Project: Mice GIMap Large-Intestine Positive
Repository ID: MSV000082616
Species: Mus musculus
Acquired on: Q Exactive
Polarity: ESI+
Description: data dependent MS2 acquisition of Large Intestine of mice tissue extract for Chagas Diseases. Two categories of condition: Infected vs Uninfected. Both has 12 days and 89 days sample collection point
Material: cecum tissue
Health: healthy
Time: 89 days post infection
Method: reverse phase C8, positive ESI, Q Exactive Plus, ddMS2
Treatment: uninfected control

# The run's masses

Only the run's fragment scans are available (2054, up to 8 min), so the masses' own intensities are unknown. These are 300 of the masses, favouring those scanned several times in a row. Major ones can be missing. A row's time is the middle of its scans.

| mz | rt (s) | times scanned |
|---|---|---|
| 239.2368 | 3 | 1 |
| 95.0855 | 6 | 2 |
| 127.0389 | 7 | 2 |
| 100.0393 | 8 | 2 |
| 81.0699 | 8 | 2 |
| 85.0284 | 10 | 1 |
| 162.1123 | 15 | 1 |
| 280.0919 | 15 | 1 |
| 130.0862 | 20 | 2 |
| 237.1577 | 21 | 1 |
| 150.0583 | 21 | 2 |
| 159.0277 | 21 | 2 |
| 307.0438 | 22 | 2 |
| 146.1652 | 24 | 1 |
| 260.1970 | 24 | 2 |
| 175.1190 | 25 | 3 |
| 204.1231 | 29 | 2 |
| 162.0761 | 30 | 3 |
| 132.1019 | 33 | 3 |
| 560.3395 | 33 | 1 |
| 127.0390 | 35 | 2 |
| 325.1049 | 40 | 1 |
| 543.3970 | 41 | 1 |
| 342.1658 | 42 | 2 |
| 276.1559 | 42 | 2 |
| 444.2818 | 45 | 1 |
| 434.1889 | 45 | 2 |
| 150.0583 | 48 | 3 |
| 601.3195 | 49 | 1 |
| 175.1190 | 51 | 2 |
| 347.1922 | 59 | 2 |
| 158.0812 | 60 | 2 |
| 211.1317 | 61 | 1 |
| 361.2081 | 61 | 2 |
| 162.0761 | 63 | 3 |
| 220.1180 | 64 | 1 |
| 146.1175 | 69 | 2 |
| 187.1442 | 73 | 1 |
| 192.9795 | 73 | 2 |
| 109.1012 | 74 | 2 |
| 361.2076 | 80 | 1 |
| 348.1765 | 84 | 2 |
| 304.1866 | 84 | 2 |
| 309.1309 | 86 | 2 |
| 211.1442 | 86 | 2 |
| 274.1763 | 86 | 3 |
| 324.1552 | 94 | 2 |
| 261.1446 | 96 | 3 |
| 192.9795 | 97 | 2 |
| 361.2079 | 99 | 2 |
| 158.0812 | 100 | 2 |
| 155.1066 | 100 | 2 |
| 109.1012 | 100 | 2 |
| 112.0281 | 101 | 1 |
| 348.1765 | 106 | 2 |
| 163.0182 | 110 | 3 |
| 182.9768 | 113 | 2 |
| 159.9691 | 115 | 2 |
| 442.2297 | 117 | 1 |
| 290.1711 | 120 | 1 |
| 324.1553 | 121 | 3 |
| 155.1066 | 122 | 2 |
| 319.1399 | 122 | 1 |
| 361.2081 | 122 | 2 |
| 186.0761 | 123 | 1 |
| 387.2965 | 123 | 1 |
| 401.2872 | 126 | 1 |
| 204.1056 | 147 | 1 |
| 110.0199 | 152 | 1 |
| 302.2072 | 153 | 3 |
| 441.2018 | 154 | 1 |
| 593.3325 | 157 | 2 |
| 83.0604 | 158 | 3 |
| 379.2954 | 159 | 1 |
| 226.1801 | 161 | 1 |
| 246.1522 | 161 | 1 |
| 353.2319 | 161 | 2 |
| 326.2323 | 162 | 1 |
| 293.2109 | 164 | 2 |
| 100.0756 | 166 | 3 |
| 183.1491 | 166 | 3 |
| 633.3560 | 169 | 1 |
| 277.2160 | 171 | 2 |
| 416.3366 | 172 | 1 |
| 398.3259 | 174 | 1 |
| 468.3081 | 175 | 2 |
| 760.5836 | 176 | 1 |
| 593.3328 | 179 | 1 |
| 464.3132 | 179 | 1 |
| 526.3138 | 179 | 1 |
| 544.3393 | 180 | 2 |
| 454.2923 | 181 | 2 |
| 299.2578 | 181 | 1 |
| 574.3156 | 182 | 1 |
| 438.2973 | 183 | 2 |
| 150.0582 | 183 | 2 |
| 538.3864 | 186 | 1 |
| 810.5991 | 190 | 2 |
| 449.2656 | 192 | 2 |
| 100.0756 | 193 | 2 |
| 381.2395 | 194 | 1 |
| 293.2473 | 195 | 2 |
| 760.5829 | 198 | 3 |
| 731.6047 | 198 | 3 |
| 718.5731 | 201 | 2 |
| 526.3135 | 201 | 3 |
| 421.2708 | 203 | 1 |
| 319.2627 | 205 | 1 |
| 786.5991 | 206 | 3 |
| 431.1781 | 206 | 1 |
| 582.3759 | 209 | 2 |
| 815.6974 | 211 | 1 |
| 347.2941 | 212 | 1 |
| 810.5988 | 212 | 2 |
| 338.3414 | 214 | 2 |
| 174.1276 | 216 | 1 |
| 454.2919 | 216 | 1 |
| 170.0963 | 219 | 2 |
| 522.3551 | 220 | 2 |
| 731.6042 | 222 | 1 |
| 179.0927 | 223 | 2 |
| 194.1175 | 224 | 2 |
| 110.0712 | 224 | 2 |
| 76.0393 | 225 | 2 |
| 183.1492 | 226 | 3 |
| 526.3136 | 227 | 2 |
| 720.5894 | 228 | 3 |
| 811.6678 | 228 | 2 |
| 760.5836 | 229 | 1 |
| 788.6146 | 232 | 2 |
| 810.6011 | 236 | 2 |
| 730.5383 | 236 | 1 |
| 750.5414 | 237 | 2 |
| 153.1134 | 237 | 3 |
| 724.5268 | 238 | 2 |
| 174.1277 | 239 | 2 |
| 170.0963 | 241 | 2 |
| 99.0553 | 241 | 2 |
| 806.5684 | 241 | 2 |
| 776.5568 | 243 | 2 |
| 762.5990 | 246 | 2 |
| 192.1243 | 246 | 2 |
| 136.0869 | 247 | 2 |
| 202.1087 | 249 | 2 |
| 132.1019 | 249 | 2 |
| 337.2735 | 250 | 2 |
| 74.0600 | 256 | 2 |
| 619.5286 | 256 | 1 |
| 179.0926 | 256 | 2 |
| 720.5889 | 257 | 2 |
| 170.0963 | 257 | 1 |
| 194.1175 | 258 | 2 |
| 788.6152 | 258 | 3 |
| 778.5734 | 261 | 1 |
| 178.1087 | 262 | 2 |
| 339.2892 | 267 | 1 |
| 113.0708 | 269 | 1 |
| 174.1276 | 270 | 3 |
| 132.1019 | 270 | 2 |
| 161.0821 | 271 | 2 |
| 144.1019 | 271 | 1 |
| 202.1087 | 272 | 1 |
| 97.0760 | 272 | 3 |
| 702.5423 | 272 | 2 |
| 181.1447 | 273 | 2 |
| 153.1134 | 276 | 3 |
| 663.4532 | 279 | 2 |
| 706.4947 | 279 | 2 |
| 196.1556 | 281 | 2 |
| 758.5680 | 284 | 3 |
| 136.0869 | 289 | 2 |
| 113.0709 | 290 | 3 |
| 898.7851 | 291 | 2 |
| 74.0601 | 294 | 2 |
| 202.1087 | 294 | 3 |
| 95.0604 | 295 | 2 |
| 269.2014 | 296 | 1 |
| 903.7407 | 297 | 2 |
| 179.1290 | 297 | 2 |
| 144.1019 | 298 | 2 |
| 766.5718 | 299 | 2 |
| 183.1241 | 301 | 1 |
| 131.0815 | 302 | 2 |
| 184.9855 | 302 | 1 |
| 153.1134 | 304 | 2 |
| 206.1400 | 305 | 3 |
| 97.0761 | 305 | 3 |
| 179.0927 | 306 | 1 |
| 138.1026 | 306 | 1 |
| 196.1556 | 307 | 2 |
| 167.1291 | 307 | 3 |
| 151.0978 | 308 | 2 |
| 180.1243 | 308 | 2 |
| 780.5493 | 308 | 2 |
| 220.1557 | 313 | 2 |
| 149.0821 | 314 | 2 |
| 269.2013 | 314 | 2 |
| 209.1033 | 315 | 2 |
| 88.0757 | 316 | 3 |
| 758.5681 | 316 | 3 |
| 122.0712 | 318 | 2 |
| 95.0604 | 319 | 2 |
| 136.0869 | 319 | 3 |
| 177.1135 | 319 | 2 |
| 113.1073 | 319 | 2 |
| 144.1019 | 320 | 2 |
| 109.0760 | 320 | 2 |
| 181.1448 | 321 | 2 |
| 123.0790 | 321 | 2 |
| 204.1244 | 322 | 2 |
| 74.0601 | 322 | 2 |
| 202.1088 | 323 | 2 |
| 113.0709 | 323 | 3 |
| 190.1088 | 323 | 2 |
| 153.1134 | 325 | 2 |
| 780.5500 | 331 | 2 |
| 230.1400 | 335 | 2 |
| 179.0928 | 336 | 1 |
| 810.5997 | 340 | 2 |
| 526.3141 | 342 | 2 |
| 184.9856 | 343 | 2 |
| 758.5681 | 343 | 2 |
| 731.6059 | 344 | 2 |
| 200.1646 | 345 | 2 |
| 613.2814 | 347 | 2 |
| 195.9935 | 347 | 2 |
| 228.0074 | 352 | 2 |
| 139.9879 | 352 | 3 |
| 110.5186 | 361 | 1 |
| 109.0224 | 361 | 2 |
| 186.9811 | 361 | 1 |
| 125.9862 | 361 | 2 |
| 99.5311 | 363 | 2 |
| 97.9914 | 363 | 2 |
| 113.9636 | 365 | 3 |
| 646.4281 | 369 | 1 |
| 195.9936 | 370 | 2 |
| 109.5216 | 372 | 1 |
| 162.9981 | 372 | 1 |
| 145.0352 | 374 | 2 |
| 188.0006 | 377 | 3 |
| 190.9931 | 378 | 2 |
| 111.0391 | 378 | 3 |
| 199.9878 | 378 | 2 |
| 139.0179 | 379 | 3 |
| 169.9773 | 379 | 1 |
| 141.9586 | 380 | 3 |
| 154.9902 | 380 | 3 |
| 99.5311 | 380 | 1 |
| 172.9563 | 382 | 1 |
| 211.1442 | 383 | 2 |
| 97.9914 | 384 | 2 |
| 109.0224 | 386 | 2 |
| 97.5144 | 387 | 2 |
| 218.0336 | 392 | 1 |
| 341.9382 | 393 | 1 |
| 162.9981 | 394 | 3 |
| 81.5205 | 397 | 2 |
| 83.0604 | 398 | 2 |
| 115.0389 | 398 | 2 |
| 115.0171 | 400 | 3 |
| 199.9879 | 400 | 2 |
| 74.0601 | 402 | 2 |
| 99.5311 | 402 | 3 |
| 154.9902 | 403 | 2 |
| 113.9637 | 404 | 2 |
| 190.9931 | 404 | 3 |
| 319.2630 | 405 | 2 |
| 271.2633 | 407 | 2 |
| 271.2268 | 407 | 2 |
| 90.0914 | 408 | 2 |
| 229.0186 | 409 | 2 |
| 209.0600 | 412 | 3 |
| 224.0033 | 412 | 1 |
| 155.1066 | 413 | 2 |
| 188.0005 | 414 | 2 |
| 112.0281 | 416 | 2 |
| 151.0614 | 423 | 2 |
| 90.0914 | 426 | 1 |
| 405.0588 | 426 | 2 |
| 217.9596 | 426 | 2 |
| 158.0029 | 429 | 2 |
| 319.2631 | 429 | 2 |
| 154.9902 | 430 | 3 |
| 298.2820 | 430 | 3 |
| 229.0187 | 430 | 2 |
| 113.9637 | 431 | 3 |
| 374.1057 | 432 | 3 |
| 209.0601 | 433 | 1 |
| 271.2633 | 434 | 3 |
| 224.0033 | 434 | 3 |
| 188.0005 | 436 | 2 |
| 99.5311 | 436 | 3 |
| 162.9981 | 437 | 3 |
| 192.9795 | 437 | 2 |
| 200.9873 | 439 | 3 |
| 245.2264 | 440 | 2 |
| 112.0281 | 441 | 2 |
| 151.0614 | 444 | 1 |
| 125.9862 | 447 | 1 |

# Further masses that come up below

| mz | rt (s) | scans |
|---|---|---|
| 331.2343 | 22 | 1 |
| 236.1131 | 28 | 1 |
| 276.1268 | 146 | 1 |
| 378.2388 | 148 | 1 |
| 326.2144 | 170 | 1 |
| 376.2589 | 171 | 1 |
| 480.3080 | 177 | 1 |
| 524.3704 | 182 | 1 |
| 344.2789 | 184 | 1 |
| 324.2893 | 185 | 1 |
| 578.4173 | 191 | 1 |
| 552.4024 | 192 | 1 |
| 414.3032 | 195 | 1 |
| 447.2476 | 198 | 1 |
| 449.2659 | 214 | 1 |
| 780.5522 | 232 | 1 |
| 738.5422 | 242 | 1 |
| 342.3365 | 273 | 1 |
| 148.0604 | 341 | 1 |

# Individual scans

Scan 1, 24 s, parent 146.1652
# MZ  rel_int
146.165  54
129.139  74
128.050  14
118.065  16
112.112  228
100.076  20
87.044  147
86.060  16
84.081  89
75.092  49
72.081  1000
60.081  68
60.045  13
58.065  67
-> Neutral formula C7H19N3 ([M+H]+); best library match spermidine, SMILES NCCCCNCCCN.
Fragment ions:
  58.065 C3H8N+ (loss of C4H12N2)
  72.081 C4H10N+ (loss of C3H10N2)
  75.092 C3H11N2+ (loss of C4H9N)
  129.139 C7H17N2+ (loss of NH3)
  146.165 precursor

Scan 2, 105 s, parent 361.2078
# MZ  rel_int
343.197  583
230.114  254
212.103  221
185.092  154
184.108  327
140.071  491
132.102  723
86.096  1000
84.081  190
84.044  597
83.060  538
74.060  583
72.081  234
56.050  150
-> [M+H]+ of C15H28N4O6; a weak lead is Gln-Thr-Leu, CC(C)CC(NC(=O)C(NC(=O)C(N)CCC(N)=O)C(C)O)C(=O)O or something close to it.
Fragment ions:
  56.050 C3H6N+
  72.081 C4H10N+
  74.060 C3H8NO+
  83.060 C4H7N2+
  84.044 C4H6NO+
  84.081 C5H10N+
  86.096 C5H12N+
  132.102 C6H14NO2+
  140.071 C7H10NO2+
  184.108 C8H14N3O2+
  185.092 C8H13N2O3+
  212.103 C9H14N3O3+
  230.114 C9H16N3O4+
  343.197 C15H27N4O5+ (loss of H2O)
Ranked candidates for C15H28N4O6 [M+H]+:
  Gln-Thr-Leu, CC(C)CC(NC(=O)C(NC(=O)C(N)CCC(N)=O)C(C)O)C(=O)O 30%
  Gln-Thr-Ile, CCC(C)C(NC(=O)C(NC(=O)C(N)CCC(N)=O)C(C)O)C(=O)O 11%
  not listed 59%

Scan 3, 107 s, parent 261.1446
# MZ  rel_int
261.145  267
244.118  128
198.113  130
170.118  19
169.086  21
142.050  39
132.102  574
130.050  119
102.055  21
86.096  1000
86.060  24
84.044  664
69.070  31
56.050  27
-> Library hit: gamma-Glutamylleucine; C11H20N2O5; [M+H]+; CC(C)CC(NC(=O)CCC(N)C(=O)O)C(=O)O. Regioisomers cannot be ruled out by MS2.
Fragment ions:
  56.050 C3H6N+
  84.044 C4H6NO+
  86.060 C4H8NO+
  86.096 C5H12N+
  102.055 C4H8NO2+
  130.050 C5H8NO3+
  132.102 C6H14NO2+
  142.050 C6H8NO3+
  169.086 C9H13O3+ (loss of C2H8N2O2)
  170.118 C9H16NO2+ (loss of C2H5NO3)
  198.113 C10H16NO3+ (loss of CH5NO2)
  244.118 C11H18NO5+ (loss of NH3)
  261.145 precursor

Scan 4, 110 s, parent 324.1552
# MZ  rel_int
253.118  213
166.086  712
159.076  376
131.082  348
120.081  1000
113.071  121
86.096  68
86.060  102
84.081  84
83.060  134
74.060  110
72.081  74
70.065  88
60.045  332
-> Likely Ala-Ser-Phe, CC(N)C(=O)NC(CO)C(=O)NC(Cc1ccccc1)C(=O)O or a close isomer (C15H21N3O5, [M+H]+).
Fragment ions:
  60.045 C2H6NO+
  70.065 C4H8N+
  72.081 C4H10N+
  74.060 C3H8NO+
  83.060 C4H7N2+
  84.081 C5H10N+
  86.060 C4H8NO+
  86.096 C5H12N+
  113.071 C5H9N2O+
  120.081 C8H10N+
  131.082 C5H11N2O2+
  159.076 C6H11N2O3+
  166.086 C9H12NO2+
  253.118 C12H17N2O4+ (loss of C3H5NO)

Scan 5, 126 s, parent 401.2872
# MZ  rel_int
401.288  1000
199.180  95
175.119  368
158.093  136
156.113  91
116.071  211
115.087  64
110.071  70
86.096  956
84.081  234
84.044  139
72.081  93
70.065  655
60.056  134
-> [M+H]+ of C18H36N6O4. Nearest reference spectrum leucylisoleucylarginine, CCC(C)C(NC(=O)C(N)CC(C)C)C(=O)NC(CCCN=C(N)N)C(=O)O; the fit is partial, so an isomer is as likely. Ambiguous: leucylleucylarginine (CC(C)CC(N)C(=O)NC(CC(C)C)C(=O)NC(CCCN=C(N)N)C(=O)O) fits too.
Fragment ions:
  70.065 C4H8N+
  72.081 C4H10N+
  84.044 C4H6NO+
  84.081 C5H10N+
  86.096 C5H12N+
  110.071 C5H8N3+
  115.087 C5H11N2O+
  116.071 C5H10NO2+
  156.113 C7H14N3O+
  158.093 C6H12N3O2+
  175.119 C6H15N4O2+
  199.180 C11H23N2O+
  401.288 precursor

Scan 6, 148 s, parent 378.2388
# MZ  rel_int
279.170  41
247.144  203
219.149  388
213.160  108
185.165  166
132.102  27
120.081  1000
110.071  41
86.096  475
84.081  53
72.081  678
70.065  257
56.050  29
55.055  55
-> [M+H]+ of C20H31N3O4; a weak lead is Phe-Leu-Val, CC(C)CC(NC(=O)C(N)Cc1ccccc1)C(=O)NC(C(=O)O)C(C)C or something close to it.
Fragment ions:
  55.055 C4H7+
  70.065 C4H8N+
  72.081 C4H10N+
  84.081 C5H10N+
  86.096 C5H12N+
  110.071 C5H8N3+
  120.081 C8H10N+
  185.165 C10H21N2O+
  213.160 C11H21N2O2+
  219.149 C13H19N2O+
  247.144 C14H19N2O2+
  279.170 C15H23N2O3+ (loss of C5H9NO)

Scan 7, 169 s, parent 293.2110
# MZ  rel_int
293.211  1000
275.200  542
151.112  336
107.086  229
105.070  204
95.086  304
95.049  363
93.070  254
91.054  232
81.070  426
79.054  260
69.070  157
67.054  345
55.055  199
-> FA 18:3;O2, C18H30O4, [M+H-H2O]+ (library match). Class: fatty acid.
Fragment ions:
  55.055 C4H7+
  67.054 C5H7+
  69.070 C5H9+
  79.054 C6H7+
  81.070 C6H9+
  91.054 C7H7+
  93.070 C7H9+
  95.049 C6H7O+
  95.086 C7H11+
  105.070 C8H9+
  107.086 C8H11+
  275.200 C18H27O2+ (loss of H2O)
  293.211 precursor

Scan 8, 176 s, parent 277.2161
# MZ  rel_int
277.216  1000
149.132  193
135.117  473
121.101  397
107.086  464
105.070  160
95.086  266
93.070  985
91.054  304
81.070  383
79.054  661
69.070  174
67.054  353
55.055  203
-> [M+H-H2O]+ of FA 18:3;O, C18H30O3; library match, given at the level the spectrum supports. Only the carbons, unsaturation and extra oxygens of the chain are known.
Fragment ions:
  55.055 C4H7+
  67.054 C5H7+
  69.070 C5H9+
  79.054 C6H7+
  81.070 C6H9+
  91.054 C7H7+
  93.070 C7H9+
  95.086 C7H11+
  105.070 C8H9+
  107.086 C8H11+
  121.101 C9H13+
  135.117 C10H15+
  149.132 C11H17+
  277.216 precursor

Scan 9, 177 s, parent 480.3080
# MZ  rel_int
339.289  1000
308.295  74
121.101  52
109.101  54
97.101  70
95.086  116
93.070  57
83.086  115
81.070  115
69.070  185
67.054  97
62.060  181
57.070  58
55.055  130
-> LPE 18:1, C23H46NO7P, [M+H]+; lysophosphatidylethanolamine by its class-specific fragments.
Fragment ions:
  55.055 C4H7+
  57.070 C4H9+
  62.060 C2H8NO+
  67.054 C5H7+
  69.070 C5H9+
  81.070 C6H9+
  83.086 C6H11+
  93.070 C7H9+
  95.086 C7H11+
  97.101 C7H13+
  109.101 C8H13+
  121.101 C9H13+
  308.295 C20H38NO+
  339.289 C21H39O3+

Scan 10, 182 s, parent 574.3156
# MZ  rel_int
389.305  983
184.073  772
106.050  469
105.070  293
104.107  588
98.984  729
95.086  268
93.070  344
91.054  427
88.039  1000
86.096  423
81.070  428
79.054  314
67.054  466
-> A weak lead: LPS 22:4, C28H48NO9P, [M+H]+.
Fragment ions:
  67.054 C5H7+
  79.054 C6H7+
  81.070 C6H9+
  86.096 C5H12N+
  88.039 C3H6NO2+
  91.054 C7H7+
  93.070 C7H9+
  95.086 C7H11+
  98.984 H4O4P+
  104.107 C5H14NO+
  105.070 C8H9+
  106.050 C3H8NO3+
  184.073 C5H15NO4P+
  389.305 C25H41O3+

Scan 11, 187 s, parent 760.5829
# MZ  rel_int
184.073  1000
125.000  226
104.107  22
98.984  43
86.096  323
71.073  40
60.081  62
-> [M+H]+ of PC 34:1, C42H82NO8P (rule-based lipid annotation). Only the total of carbons and double bonds is known.
Fragment ions:
  60.081 C3H10N+
  86.096 C5H12N+
  98.984 H4O4P+
  125.000 C2H6O4P+
  184.073 C5H15NO4P+

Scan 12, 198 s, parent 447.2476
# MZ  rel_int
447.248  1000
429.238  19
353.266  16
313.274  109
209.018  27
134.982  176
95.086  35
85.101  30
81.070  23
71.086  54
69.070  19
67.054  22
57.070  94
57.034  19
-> [M+Na]+ of C20H41O7P; a weak lead is CCCCCCCCCCCCCCCC(=O)OCC(O)COP(=O)(O)OC or something close to it. Likely class: Glycerophospholipids.
Fragment ions:
  57.034 C3H5O+
  57.070 C4H9+
  67.054 C5H7+
  69.070 C5H9+
  71.086 C5H11+
  81.070 C6H9+
  85.101 C6H13+
  95.086 C7H11+
  134.982 CH5NaO4P+
  209.018 C4H11NaO6P+
  313.274 C19H37O3+
  353.266 C19H38NaO4+ (loss of CH3O3P)
  429.238 C20H39NaO6P+ (loss of H2O)
  447.248 precursor

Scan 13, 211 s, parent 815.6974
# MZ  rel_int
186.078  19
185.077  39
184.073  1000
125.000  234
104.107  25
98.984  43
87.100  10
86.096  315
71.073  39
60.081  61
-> Level 3: SM 42:1;O2 | C47H95N2O6P | [M+H]+.
Fragment ions:
  60.081 C3H10N+
  86.096 C5H12N+
  98.984 H4O4P+
  125.000 C2H6O4P+
  184.073 C5H15NO4P+

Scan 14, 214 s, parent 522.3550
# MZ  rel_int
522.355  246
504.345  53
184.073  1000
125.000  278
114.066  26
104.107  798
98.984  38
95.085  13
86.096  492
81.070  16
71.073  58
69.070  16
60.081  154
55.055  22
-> Fragments are those of a lysophosphatidylcholine. Mass fits LPC 18:1, C26H52NO7P, as [M+H]+. Double-bond position and branching are not determined.
Fragment ions:
  60.081 C3H10N+
  86.096 C5H12N+
  104.107 C5H14NO+
  125.000 C2H6O4P+
  184.073 C5H15NO4P+
  504.345 C26H51NO6P+ (loss of H2O)
  522.355 precursor

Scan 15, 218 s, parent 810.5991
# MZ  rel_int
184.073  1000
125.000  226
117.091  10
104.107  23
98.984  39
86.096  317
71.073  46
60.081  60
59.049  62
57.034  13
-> phosphatidylcholine; PC 38:4; C46H84NO8P; [M+H]+.
Fragment ions:
  59.049 C3H7O+
  60.081 C3H10N+
  86.096 C5H12N+
  125.000 C2H6O4P+
  184.073 C5H15NO4P+

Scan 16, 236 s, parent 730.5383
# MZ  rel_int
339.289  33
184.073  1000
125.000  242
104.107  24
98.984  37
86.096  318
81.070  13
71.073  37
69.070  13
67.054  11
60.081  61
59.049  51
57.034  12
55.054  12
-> PC 32:2, C40H76NO8P, [M+H]+; phosphatidylcholine by its class-specific fragments.
Fragment ions:
  59.049 C3H7O+
  60.081 C3H10N+
  86.096 C5H12N+
  125.000 C2H6O4P+
  184.073 C5H15NO4P+

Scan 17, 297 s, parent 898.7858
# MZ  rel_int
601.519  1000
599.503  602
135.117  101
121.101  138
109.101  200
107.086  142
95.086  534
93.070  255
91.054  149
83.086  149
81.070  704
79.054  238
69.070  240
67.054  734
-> triacylglycerol; TG 54:5; C57H100O6; [M+NH4]+.
Fragment ions:
  67.054 C5H7+
  69.070 C5H9+
  79.054 C6H7+
  81.070 C6H9+
  83.086 C6H11+
  91.054 C7H7+
  93.070 C7H9+
  95.086 C7H11+
  107.086 C8H11+
  109.101 C8H13+
  121.101 C9H13+
  135.117 C10H15+
  599.503 C39H67O4+
  601.519 C39H69O4+

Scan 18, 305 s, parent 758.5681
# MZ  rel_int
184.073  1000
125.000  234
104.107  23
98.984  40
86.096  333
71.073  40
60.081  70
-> phosphatidylcholine; PC 34:2; C42H80NO8P; [M+H]+.
Fragment ions:
  60.081 C3H10N+
  86.096 C5H12N+
  125.000 C2H6O4P+
  184.073 C5H15NO4P+

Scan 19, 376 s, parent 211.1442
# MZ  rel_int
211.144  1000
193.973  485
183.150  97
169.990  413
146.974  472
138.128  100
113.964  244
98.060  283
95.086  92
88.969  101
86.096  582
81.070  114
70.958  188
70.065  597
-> Likely Cyclo(proline-leucine), CC(C)CC1NC(=O)C2CCCN2C1=O or a close isomer (C11H18N2O2, [M+H]+). Likely class: Carboxylic acids and derivatives.
Fragment ions:
  70.065 C4H8N+
  81.070 C6H9+
  86.096 C5H12N+
  95.086 C7H11+
  98.060 C5H8NO+
  138.128 C9H16N+ (loss of C2H3NO2)
  183.150 C10H19N2O+ (loss of CO)
  211.144 precursor
Ranked candidates for C11H18N2O2 [M+H]+:
  Cyclo(proline-leucine), CC(C)CC1NC(=O)C2CCCN2C1=O 42%
  not listed 58%

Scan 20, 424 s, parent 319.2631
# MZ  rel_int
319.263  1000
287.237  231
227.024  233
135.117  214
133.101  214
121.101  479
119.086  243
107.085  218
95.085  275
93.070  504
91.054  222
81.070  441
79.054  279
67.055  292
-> A weak lead: FA 20:3;O methyl ester, C21H36O3, [M+H-H2O]+.
Fragment ions:
  67.055 C5H7+
  79.054 C6H7+
  81.070 C6H9+
  91.054 C7H7+
  93.070 C7H9+
  95.085 C7H11+
  107.085 C8H11+
  119.086 C9H11+
  121.101 C9H13+
  133.101 C10H13+
  135.117 C10H15+
  287.237 C20H31O+ (loss of CH4O)
  319.263 precursor

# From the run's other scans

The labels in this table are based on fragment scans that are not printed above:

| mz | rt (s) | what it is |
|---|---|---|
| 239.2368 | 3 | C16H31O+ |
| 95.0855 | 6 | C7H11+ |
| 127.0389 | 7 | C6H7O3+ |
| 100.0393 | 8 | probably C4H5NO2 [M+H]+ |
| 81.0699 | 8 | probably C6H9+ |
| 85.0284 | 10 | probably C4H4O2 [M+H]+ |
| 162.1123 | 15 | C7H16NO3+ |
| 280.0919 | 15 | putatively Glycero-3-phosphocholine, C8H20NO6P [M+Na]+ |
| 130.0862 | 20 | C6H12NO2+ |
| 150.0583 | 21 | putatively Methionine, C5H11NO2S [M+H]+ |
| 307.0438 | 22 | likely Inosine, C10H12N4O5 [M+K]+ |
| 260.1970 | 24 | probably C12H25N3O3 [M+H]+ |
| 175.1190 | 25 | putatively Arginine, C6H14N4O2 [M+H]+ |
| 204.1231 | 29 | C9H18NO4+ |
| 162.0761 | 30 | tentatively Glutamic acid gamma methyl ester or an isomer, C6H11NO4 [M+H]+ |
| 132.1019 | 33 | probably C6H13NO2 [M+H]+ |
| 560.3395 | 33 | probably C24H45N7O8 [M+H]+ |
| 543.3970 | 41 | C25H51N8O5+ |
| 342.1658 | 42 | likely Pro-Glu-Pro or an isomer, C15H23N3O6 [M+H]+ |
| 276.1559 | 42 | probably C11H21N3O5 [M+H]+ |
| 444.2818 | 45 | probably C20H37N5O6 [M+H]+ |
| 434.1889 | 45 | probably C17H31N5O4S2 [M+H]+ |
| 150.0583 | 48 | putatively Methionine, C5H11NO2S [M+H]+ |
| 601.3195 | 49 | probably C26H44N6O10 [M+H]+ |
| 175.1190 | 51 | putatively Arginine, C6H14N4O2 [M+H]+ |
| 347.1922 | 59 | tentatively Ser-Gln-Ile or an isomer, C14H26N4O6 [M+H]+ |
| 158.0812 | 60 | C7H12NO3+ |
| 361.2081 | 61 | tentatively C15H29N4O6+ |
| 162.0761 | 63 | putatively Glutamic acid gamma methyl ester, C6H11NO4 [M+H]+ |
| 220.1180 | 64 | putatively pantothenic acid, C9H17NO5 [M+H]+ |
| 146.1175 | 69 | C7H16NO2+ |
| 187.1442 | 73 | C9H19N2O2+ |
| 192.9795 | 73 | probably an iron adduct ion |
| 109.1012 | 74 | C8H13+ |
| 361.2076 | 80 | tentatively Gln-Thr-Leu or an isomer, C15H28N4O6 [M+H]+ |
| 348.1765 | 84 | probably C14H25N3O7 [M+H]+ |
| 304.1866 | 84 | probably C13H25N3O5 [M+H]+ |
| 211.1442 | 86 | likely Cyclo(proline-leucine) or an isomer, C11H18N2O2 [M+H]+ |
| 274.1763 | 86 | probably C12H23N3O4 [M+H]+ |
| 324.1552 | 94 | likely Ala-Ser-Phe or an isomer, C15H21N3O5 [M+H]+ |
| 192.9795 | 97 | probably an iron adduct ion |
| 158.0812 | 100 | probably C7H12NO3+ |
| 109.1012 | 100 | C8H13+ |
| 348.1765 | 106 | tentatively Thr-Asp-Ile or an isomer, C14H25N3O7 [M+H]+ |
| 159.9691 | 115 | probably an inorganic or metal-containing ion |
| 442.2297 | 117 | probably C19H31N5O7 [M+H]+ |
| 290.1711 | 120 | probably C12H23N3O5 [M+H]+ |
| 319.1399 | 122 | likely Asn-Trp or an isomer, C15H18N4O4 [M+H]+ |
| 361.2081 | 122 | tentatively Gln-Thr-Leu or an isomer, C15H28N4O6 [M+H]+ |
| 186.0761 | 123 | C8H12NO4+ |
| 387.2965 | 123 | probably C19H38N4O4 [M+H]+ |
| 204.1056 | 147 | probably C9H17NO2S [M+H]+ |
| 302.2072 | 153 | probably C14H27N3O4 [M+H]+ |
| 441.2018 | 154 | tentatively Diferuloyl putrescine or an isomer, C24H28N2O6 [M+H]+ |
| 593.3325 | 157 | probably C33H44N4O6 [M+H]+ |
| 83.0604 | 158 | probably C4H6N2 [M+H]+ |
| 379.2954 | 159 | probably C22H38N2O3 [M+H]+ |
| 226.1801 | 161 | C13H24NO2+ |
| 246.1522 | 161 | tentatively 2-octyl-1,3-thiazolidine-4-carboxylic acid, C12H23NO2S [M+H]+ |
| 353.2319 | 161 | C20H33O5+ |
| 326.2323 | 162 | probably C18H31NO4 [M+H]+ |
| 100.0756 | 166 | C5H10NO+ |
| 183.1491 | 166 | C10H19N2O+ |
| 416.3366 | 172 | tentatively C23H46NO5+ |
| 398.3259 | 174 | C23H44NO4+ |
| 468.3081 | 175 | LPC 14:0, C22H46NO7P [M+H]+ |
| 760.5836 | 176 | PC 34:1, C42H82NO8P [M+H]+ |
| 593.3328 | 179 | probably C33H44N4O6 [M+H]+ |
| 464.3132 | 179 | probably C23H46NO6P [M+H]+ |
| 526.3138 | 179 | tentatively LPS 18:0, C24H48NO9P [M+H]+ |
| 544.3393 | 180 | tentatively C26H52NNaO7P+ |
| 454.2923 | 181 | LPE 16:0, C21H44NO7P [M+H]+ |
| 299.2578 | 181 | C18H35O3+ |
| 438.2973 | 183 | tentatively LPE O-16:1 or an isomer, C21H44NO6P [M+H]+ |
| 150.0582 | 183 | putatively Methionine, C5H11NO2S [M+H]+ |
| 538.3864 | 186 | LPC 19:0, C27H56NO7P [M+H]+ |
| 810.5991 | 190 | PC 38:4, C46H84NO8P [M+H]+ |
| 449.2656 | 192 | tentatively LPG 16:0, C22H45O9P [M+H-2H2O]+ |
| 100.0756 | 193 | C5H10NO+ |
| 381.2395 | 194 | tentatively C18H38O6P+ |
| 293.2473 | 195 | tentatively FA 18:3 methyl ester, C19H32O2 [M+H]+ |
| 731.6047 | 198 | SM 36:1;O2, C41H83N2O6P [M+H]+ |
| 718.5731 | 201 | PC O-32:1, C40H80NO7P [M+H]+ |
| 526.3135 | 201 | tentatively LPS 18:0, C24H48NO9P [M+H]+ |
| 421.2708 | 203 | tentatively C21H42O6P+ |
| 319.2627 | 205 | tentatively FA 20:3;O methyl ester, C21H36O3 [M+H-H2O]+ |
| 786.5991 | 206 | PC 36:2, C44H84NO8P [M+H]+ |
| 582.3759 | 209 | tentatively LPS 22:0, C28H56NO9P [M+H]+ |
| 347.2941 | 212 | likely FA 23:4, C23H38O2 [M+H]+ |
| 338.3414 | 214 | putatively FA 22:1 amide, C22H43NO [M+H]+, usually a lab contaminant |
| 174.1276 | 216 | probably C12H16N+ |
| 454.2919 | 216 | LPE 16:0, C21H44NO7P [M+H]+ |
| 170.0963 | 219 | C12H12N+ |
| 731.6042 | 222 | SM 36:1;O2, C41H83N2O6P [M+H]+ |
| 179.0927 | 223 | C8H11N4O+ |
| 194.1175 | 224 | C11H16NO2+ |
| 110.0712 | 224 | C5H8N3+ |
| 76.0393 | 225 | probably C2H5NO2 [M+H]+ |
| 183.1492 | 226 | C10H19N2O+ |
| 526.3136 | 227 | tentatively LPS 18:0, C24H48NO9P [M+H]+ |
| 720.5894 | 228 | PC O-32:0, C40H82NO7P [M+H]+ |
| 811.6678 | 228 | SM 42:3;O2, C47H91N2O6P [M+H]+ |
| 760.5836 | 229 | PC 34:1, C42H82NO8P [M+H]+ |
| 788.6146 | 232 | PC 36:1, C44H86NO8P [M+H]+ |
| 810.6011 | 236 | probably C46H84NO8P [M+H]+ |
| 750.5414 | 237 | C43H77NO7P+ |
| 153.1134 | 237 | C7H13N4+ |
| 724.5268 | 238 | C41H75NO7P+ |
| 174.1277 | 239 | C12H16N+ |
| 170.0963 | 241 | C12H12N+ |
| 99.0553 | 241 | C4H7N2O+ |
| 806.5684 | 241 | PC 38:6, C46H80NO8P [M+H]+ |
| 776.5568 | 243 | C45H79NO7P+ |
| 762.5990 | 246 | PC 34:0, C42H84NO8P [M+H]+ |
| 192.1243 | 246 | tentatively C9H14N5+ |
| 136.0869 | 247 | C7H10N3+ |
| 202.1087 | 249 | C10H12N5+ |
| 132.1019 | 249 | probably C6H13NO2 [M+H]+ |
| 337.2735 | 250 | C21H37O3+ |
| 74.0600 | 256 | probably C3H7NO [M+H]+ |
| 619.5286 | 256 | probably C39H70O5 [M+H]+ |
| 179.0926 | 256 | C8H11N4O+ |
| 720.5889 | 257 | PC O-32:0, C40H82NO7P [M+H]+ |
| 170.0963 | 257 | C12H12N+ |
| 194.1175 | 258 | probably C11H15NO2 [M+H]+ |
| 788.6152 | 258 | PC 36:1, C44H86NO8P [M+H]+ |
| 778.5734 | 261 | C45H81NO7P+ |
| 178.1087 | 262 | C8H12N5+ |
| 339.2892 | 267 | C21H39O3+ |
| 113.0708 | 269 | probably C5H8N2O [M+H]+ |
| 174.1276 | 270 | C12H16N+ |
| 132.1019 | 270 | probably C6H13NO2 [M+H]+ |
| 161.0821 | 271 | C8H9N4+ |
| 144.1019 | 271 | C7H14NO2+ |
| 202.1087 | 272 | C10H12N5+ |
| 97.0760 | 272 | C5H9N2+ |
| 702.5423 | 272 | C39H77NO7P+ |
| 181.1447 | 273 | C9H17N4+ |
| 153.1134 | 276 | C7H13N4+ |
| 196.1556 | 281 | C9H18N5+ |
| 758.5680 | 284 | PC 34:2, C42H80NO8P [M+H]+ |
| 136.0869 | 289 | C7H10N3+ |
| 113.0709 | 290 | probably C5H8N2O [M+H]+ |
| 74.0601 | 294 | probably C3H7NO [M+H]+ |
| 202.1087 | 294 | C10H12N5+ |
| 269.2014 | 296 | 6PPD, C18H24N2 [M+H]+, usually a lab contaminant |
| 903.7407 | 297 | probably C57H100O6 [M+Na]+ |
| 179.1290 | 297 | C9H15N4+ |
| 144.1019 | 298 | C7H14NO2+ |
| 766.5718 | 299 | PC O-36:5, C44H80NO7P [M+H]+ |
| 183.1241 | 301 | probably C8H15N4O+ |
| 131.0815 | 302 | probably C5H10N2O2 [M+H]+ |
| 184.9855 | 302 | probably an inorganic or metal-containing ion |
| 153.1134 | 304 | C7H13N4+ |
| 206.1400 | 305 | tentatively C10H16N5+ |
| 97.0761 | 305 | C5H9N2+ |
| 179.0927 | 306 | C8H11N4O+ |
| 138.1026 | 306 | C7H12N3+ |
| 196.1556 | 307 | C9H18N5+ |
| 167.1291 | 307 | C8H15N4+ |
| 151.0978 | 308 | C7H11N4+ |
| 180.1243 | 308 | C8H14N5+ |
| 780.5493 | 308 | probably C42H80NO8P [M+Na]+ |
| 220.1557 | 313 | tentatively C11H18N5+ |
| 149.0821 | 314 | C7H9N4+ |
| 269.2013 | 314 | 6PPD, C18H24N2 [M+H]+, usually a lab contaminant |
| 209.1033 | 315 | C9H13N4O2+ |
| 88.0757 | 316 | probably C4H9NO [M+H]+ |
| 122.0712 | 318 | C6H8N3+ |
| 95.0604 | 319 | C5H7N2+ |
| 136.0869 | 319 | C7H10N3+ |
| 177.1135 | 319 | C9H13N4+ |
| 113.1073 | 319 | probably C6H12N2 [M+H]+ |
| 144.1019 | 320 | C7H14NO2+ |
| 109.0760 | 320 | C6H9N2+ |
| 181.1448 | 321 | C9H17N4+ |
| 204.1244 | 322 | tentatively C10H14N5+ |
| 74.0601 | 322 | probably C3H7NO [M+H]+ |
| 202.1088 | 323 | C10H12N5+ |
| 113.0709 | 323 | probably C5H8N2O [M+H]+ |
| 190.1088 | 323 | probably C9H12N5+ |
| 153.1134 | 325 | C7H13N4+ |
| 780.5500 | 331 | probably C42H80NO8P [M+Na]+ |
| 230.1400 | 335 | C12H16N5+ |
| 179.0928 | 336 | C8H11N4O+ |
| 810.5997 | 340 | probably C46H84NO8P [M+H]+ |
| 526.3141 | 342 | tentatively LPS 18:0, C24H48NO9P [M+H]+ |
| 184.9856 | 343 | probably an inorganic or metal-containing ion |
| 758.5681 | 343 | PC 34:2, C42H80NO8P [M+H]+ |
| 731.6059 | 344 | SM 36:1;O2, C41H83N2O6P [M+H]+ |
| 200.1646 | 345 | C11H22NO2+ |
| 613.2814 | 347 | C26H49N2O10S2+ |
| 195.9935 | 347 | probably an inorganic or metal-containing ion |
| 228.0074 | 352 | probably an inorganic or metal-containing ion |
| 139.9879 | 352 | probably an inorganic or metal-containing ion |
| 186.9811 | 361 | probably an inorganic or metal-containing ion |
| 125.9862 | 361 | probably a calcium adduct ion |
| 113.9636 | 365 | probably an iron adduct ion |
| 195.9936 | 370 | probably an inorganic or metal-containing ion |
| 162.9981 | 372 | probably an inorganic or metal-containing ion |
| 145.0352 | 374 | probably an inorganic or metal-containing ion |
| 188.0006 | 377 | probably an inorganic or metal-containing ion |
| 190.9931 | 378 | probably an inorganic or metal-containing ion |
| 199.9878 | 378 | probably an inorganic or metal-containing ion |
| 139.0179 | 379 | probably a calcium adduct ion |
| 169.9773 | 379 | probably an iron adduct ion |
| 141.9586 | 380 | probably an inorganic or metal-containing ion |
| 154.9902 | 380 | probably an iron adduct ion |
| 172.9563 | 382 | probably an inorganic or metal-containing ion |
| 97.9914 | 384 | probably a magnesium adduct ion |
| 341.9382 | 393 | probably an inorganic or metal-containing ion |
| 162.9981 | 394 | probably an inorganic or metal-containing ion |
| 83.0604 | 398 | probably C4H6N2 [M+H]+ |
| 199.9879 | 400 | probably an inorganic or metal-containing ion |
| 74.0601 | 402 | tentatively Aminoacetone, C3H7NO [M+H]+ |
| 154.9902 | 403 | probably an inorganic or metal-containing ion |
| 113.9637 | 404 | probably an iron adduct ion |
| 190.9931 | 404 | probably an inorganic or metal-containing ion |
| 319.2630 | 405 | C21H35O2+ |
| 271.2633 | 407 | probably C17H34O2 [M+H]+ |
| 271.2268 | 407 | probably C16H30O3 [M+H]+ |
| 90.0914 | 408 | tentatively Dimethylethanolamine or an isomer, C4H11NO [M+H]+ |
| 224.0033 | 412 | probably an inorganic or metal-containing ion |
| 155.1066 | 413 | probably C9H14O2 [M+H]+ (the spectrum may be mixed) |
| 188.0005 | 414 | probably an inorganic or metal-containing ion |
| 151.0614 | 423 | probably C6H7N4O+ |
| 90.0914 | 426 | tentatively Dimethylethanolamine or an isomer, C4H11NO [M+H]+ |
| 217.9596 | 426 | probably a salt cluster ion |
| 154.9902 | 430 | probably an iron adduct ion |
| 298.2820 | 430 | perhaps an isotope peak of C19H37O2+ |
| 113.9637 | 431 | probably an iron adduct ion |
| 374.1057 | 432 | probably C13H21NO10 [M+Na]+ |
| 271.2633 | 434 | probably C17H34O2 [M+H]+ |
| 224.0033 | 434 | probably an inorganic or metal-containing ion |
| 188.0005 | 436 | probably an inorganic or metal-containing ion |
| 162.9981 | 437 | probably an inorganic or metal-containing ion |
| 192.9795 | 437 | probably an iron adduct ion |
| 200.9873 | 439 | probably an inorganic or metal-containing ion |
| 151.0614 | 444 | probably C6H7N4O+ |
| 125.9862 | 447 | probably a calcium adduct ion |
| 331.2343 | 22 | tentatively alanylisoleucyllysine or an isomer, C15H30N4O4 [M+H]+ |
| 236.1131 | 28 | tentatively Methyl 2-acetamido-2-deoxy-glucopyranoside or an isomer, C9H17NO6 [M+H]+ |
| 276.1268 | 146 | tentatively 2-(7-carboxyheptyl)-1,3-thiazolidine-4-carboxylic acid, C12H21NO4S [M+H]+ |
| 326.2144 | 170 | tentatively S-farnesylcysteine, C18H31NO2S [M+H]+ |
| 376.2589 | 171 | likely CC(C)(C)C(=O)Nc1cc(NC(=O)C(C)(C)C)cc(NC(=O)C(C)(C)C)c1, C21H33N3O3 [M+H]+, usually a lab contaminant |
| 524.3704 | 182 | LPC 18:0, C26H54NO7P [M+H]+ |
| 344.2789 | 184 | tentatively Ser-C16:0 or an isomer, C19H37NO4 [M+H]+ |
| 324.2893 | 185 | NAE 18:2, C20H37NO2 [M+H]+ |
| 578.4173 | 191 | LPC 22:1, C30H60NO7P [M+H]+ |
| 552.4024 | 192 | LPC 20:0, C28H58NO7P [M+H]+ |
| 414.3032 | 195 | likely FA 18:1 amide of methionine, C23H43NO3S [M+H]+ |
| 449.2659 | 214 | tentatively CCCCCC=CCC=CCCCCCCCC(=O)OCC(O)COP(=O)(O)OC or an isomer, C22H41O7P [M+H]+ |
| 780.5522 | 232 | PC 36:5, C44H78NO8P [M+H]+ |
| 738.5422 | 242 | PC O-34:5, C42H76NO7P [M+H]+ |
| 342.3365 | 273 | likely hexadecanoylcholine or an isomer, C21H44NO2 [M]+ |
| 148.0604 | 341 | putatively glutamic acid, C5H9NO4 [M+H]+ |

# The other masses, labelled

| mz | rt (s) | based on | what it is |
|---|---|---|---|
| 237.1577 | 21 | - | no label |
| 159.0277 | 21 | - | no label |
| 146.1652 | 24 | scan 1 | putatively spermidine, C7H19N3 [M+H]+ |
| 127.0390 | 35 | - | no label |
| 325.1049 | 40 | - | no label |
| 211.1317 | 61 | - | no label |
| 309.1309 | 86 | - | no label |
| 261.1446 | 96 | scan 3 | putatively gamma-Glutamylleucine or an isomer, C11H20N2O5 [M+H]+ |
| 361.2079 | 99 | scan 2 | tentatively Gln-Thr-Leu or an isomer, C15H28N4O6 [M+H]+ |
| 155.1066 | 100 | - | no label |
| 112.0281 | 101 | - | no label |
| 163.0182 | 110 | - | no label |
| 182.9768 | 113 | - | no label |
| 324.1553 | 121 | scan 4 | likely Ala-Ser-Phe or an isomer, C15H21N3O5 [M+H]+ |
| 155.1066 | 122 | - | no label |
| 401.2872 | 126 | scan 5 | tentatively leucylisoleucylarginine or an isomer, C18H36N6O4 [M+H]+ |
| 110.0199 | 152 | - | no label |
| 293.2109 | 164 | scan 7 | putatively FA 18:3;O2, C18H30O4 [M+H-H2O]+ |
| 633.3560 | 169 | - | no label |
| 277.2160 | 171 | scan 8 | putatively FA 18:3;O, C18H30O3 [M+H-H2O]+ |
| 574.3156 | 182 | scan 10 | tentatively LPS 22:4, C28H48NO9P [M+H]+ |
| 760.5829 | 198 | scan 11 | PC 34:1, C42H82NO8P [M+H]+ |
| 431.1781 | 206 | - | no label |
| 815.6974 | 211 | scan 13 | SM 42:1;O2, C47H95N2O6P [M+H]+ |
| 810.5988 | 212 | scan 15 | PC 38:4, C46H84NO8P [M+H]+ |
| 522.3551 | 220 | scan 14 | LPC 18:1, C26H52NO7P [M+H]+ |
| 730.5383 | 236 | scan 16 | PC 32:2, C40H76NO8P [M+H]+ |
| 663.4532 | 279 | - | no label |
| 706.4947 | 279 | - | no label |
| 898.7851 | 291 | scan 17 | TG 54:5, C57H100O6 [M+NH4]+ |
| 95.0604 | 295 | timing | probably [M+H-H2O]+ of the molecule that gives 113.0709 (C5H8N2O) |
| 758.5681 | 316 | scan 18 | PC 34:2, C42H80NO8P [M+H]+ |
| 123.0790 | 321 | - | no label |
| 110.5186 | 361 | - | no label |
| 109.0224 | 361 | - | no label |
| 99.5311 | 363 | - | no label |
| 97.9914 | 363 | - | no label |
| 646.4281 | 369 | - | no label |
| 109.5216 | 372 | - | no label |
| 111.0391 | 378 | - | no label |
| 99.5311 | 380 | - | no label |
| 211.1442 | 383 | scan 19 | likely Cyclo(proline-leucine) or an isomer, C11H18N2O2 [M+H]+ |
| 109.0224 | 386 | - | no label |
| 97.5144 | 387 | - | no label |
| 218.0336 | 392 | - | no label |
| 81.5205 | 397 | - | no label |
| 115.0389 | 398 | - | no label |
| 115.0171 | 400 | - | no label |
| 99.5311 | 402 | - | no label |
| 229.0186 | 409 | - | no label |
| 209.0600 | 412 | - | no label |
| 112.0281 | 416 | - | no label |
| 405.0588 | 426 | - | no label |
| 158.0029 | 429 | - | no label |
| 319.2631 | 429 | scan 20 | tentatively FA 20:3;O methyl ester, C21H36O3 [M+H-H2O]+ |
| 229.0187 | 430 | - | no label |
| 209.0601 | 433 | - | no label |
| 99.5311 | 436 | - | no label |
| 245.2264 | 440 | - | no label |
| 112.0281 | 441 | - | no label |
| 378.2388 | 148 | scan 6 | tentatively Phe-Leu-Val or an isomer, C20H31N3O4 [M+H]+ |
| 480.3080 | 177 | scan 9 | LPE 18:1, C23H46NO7P [M+H]+ |
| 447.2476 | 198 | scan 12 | tentatively CCCCCCCCCCCCCCCC(=O)OCC(O)COP(=O)(O)OC or an isomer, C20H41O7P [M+Na]+ |

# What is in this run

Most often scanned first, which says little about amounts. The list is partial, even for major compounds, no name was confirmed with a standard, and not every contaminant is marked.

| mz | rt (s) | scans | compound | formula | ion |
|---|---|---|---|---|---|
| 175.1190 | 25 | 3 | putatively Arginine | C6H14N4O2 | [M+H]+ |
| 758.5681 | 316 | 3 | PC 34:2 | C42H80NO8P | [M+H]+ |
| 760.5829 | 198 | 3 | PC 34:1 | C42H82NO8P | [M+H]+ |
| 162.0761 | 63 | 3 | putatively Glutamic acid gamma methyl ester | C6H11NO4 | [M+H]+ |
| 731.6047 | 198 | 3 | SM 36:1;O2 | C41H83N2O6P | [M+H]+ |
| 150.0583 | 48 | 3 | putatively Methionine | C5H11NO2S | [M+H]+ |
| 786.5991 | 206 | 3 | PC 36:2 | C44H84NO8P | [M+H]+ |
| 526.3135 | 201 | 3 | tentatively LPS 18:0 | C24H48NO9P | [M+H]+ |
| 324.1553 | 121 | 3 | likely Ala-Ser-Phe or an isomer | C15H21N3O5 | [M+H]+ |
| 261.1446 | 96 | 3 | putatively gamma-Glutamylleucine or an isomer | C11H20N2O5 | [M+H]+ |
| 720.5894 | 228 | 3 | PC O-32:0 | C40H82NO7P | [M+H]+ |
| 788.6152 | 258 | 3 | PC 36:1 | C44H86NO8P | [M+H]+ |
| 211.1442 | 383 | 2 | likely Cyclo(proline-leucine) or an isomer | C11H18N2O2 | [M+H]+ |
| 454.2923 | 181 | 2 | LPE 16:0 | C21H44NO7P | [M+H]+ |
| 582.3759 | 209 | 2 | tentatively LPS 22:0 | C28H56NO9P | [M+H]+ |
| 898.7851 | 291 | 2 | TG 54:5 | C57H100O6 | [M+NH4]+ |
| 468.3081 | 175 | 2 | LPC 14:0 | C22H46NO7P | [M+H]+ |
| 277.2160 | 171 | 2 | putatively FA 18:3;O | C18H30O3 | [M+H-H2O]+ |
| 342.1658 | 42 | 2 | likely Pro-Glu-Pro or an isomer | C15H23N3O6 | [M+H]+ |
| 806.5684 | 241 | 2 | PC 38:6 | C46H80NO8P | [M+H]+ |
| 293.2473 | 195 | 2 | tentatively FA 18:3 methyl ester | C19H32O2 | [M+H]+ |
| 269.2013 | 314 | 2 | 6PPD, usually a lab contaminant | C18H24N2 | [M+H]+ |
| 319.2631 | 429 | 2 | tentatively FA 20:3;O methyl ester | C21H36O3 | [M+H-H2O]+ |
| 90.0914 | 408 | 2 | tentatively Dimethylethanolamine or an isomer | C4H11NO | [M+H]+ |
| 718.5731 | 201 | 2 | PC O-32:1 | C40H80NO7P | [M+H]+ |
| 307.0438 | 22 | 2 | likely Inosine | C10H12N4O5 | [M+K]+ |
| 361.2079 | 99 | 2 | tentatively Gln-Thr-Leu or an isomer | C15H28N4O6 | [M+H]+ |
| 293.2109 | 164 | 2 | putatively FA 18:3;O2 | C18H30O4 | [M+H-H2O]+ |
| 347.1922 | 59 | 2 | tentatively Ser-Gln-Ile or an isomer | C14H26N4O6 | [M+H]+ |
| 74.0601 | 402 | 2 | tentatively Aminoacetone | C3H7NO | [M+H]+ |
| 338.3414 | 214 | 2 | putatively FA 22:1 amide, usually a lab contaminant | C22H43NO | [M+H]+ |
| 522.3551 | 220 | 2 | LPC 18:1 | C26H52NO7P | [M+H]+ |
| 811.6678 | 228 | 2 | SM 42:3;O2 | C47H91N2O6P | [M+H]+ |
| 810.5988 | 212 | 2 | PC 38:4 | C46H84NO8P | [M+H]+ |
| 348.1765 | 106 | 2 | tentatively Thr-Asp-Ile or an isomer | C14H25N3O7 | [M+H]+ |
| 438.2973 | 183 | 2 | tentatively LPE O-16:1 or an isomer | C21H44NO6P | [M+H]+ |
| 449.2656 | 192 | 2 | tentatively LPG 16:0 | C22H45O9P | [M+H-2H2O]+ |
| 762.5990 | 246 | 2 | PC 34:0 | C42H84NO8P | [M+H]+ |
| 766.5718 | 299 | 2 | PC O-36:5 | C44H80NO7P | [M+H]+ |
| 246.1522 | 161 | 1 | tentatively 2-octyl-1,3-thiazolidine-4-carboxylic acid | C12H23NO2S | [M+H]+ |
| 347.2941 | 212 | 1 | likely FA 23:4 | C23H38O2 | [M+H]+ |
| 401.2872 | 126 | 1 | tentatively leucylisoleucylarginine or an isomer | C18H36N6O4 | [M+H]+ |
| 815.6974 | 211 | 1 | SM 42:1;O2 | C47H95N2O6P | [M+H]+ |
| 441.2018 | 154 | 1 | tentatively Diferuloyl putrescine or an isomer | C24H28N2O6 | [M+H]+ |
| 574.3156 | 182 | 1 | tentatively LPS 22:4 | C28H48NO9P | [M+H]+ |
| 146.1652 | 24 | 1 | putatively spermidine | C7H19N3 | [M+H]+ |
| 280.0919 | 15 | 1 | putatively Glycero-3-phosphocholine | C8H20NO6P | [M+Na]+ |
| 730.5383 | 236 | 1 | PC 32:2 | C40H76NO8P | [M+H]+ |
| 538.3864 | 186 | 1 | LPC 19:0 | C27H56NO7P | [M+H]+ |
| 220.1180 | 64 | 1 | putatively pantothenic acid | C9H17NO5 | [M+H]+ |
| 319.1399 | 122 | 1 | likely Asn-Trp or an isomer | C15H18N4O4 | [M+H]+ |
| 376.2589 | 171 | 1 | likely CC(C)(C)C(=O)Nc1cc(NC(=O)C(C)(C)C)cc(NC(=O)C(C)(C)C)c1, usually a lab contaminant | C21H33N3O3 | [M+H]+ |
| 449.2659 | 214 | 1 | tentatively CCCCCC=CCC=CCCCCCCCC(=O)OCC(O)COP(=O)(O)OC or an isomer | C22H41O7P | [M+H]+ |
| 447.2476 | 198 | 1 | tentatively CCCCCCCCCCCCCCCC(=O)OCC(O)COP(=O)(O)OC or an isomer | C20H41O7P | [M+Na]+ |
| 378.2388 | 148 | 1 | tentatively Phe-Leu-Val or an isomer | C20H31N3O4 | [M+H]+ |
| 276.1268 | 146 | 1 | tentatively 2-(7-carboxyheptyl)-1,3-thiazolidine-4-carboxylic acid | C12H21NO4S | [M+H]+ |
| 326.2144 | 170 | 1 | tentatively S-farnesylcysteine | C18H31NO2S | [M+H]+ |
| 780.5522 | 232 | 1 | PC 36:5 | C44H78NO8P | [M+H]+ |
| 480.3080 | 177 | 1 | LPE 18:1 | C23H46NO7P | [M+H]+ |
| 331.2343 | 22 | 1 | tentatively alanylisoleucyllysine or an isomer | C15H30N4O4 | [M+H]+ |
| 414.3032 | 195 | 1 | likely FA 18:1 amide of methionine | C23H43NO3S | [M+H]+ |
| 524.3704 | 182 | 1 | LPC 18:0 | C26H54NO7P | [M+H]+ |
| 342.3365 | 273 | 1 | likely hexadecanoylcholine or an isomer | C21H44NO2 | [M]+ |
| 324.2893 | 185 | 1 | NAE 18:2 | C20H37NO2 | [M+H]+ |
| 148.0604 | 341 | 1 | putatively glutamic acid | C5H9NO4 | [M+H]+ |
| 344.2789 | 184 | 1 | tentatively Ser-C16:0 or an isomer | C19H37NO4 | [M+H]+ |
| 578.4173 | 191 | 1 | LPC 22:1 | C30H60NO7P | [M+H]+ |
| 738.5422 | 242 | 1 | PC O-34:5 | C42H76NO7P | [M+H]+ |
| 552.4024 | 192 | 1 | LPC 20:0 | C28H58NO7P | [M+H]+ |
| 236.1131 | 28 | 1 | tentatively Methyl 2-acetamido-2-deoxy-glucopyranoside or an isomer | C9H17NO6 | [M+H]+ |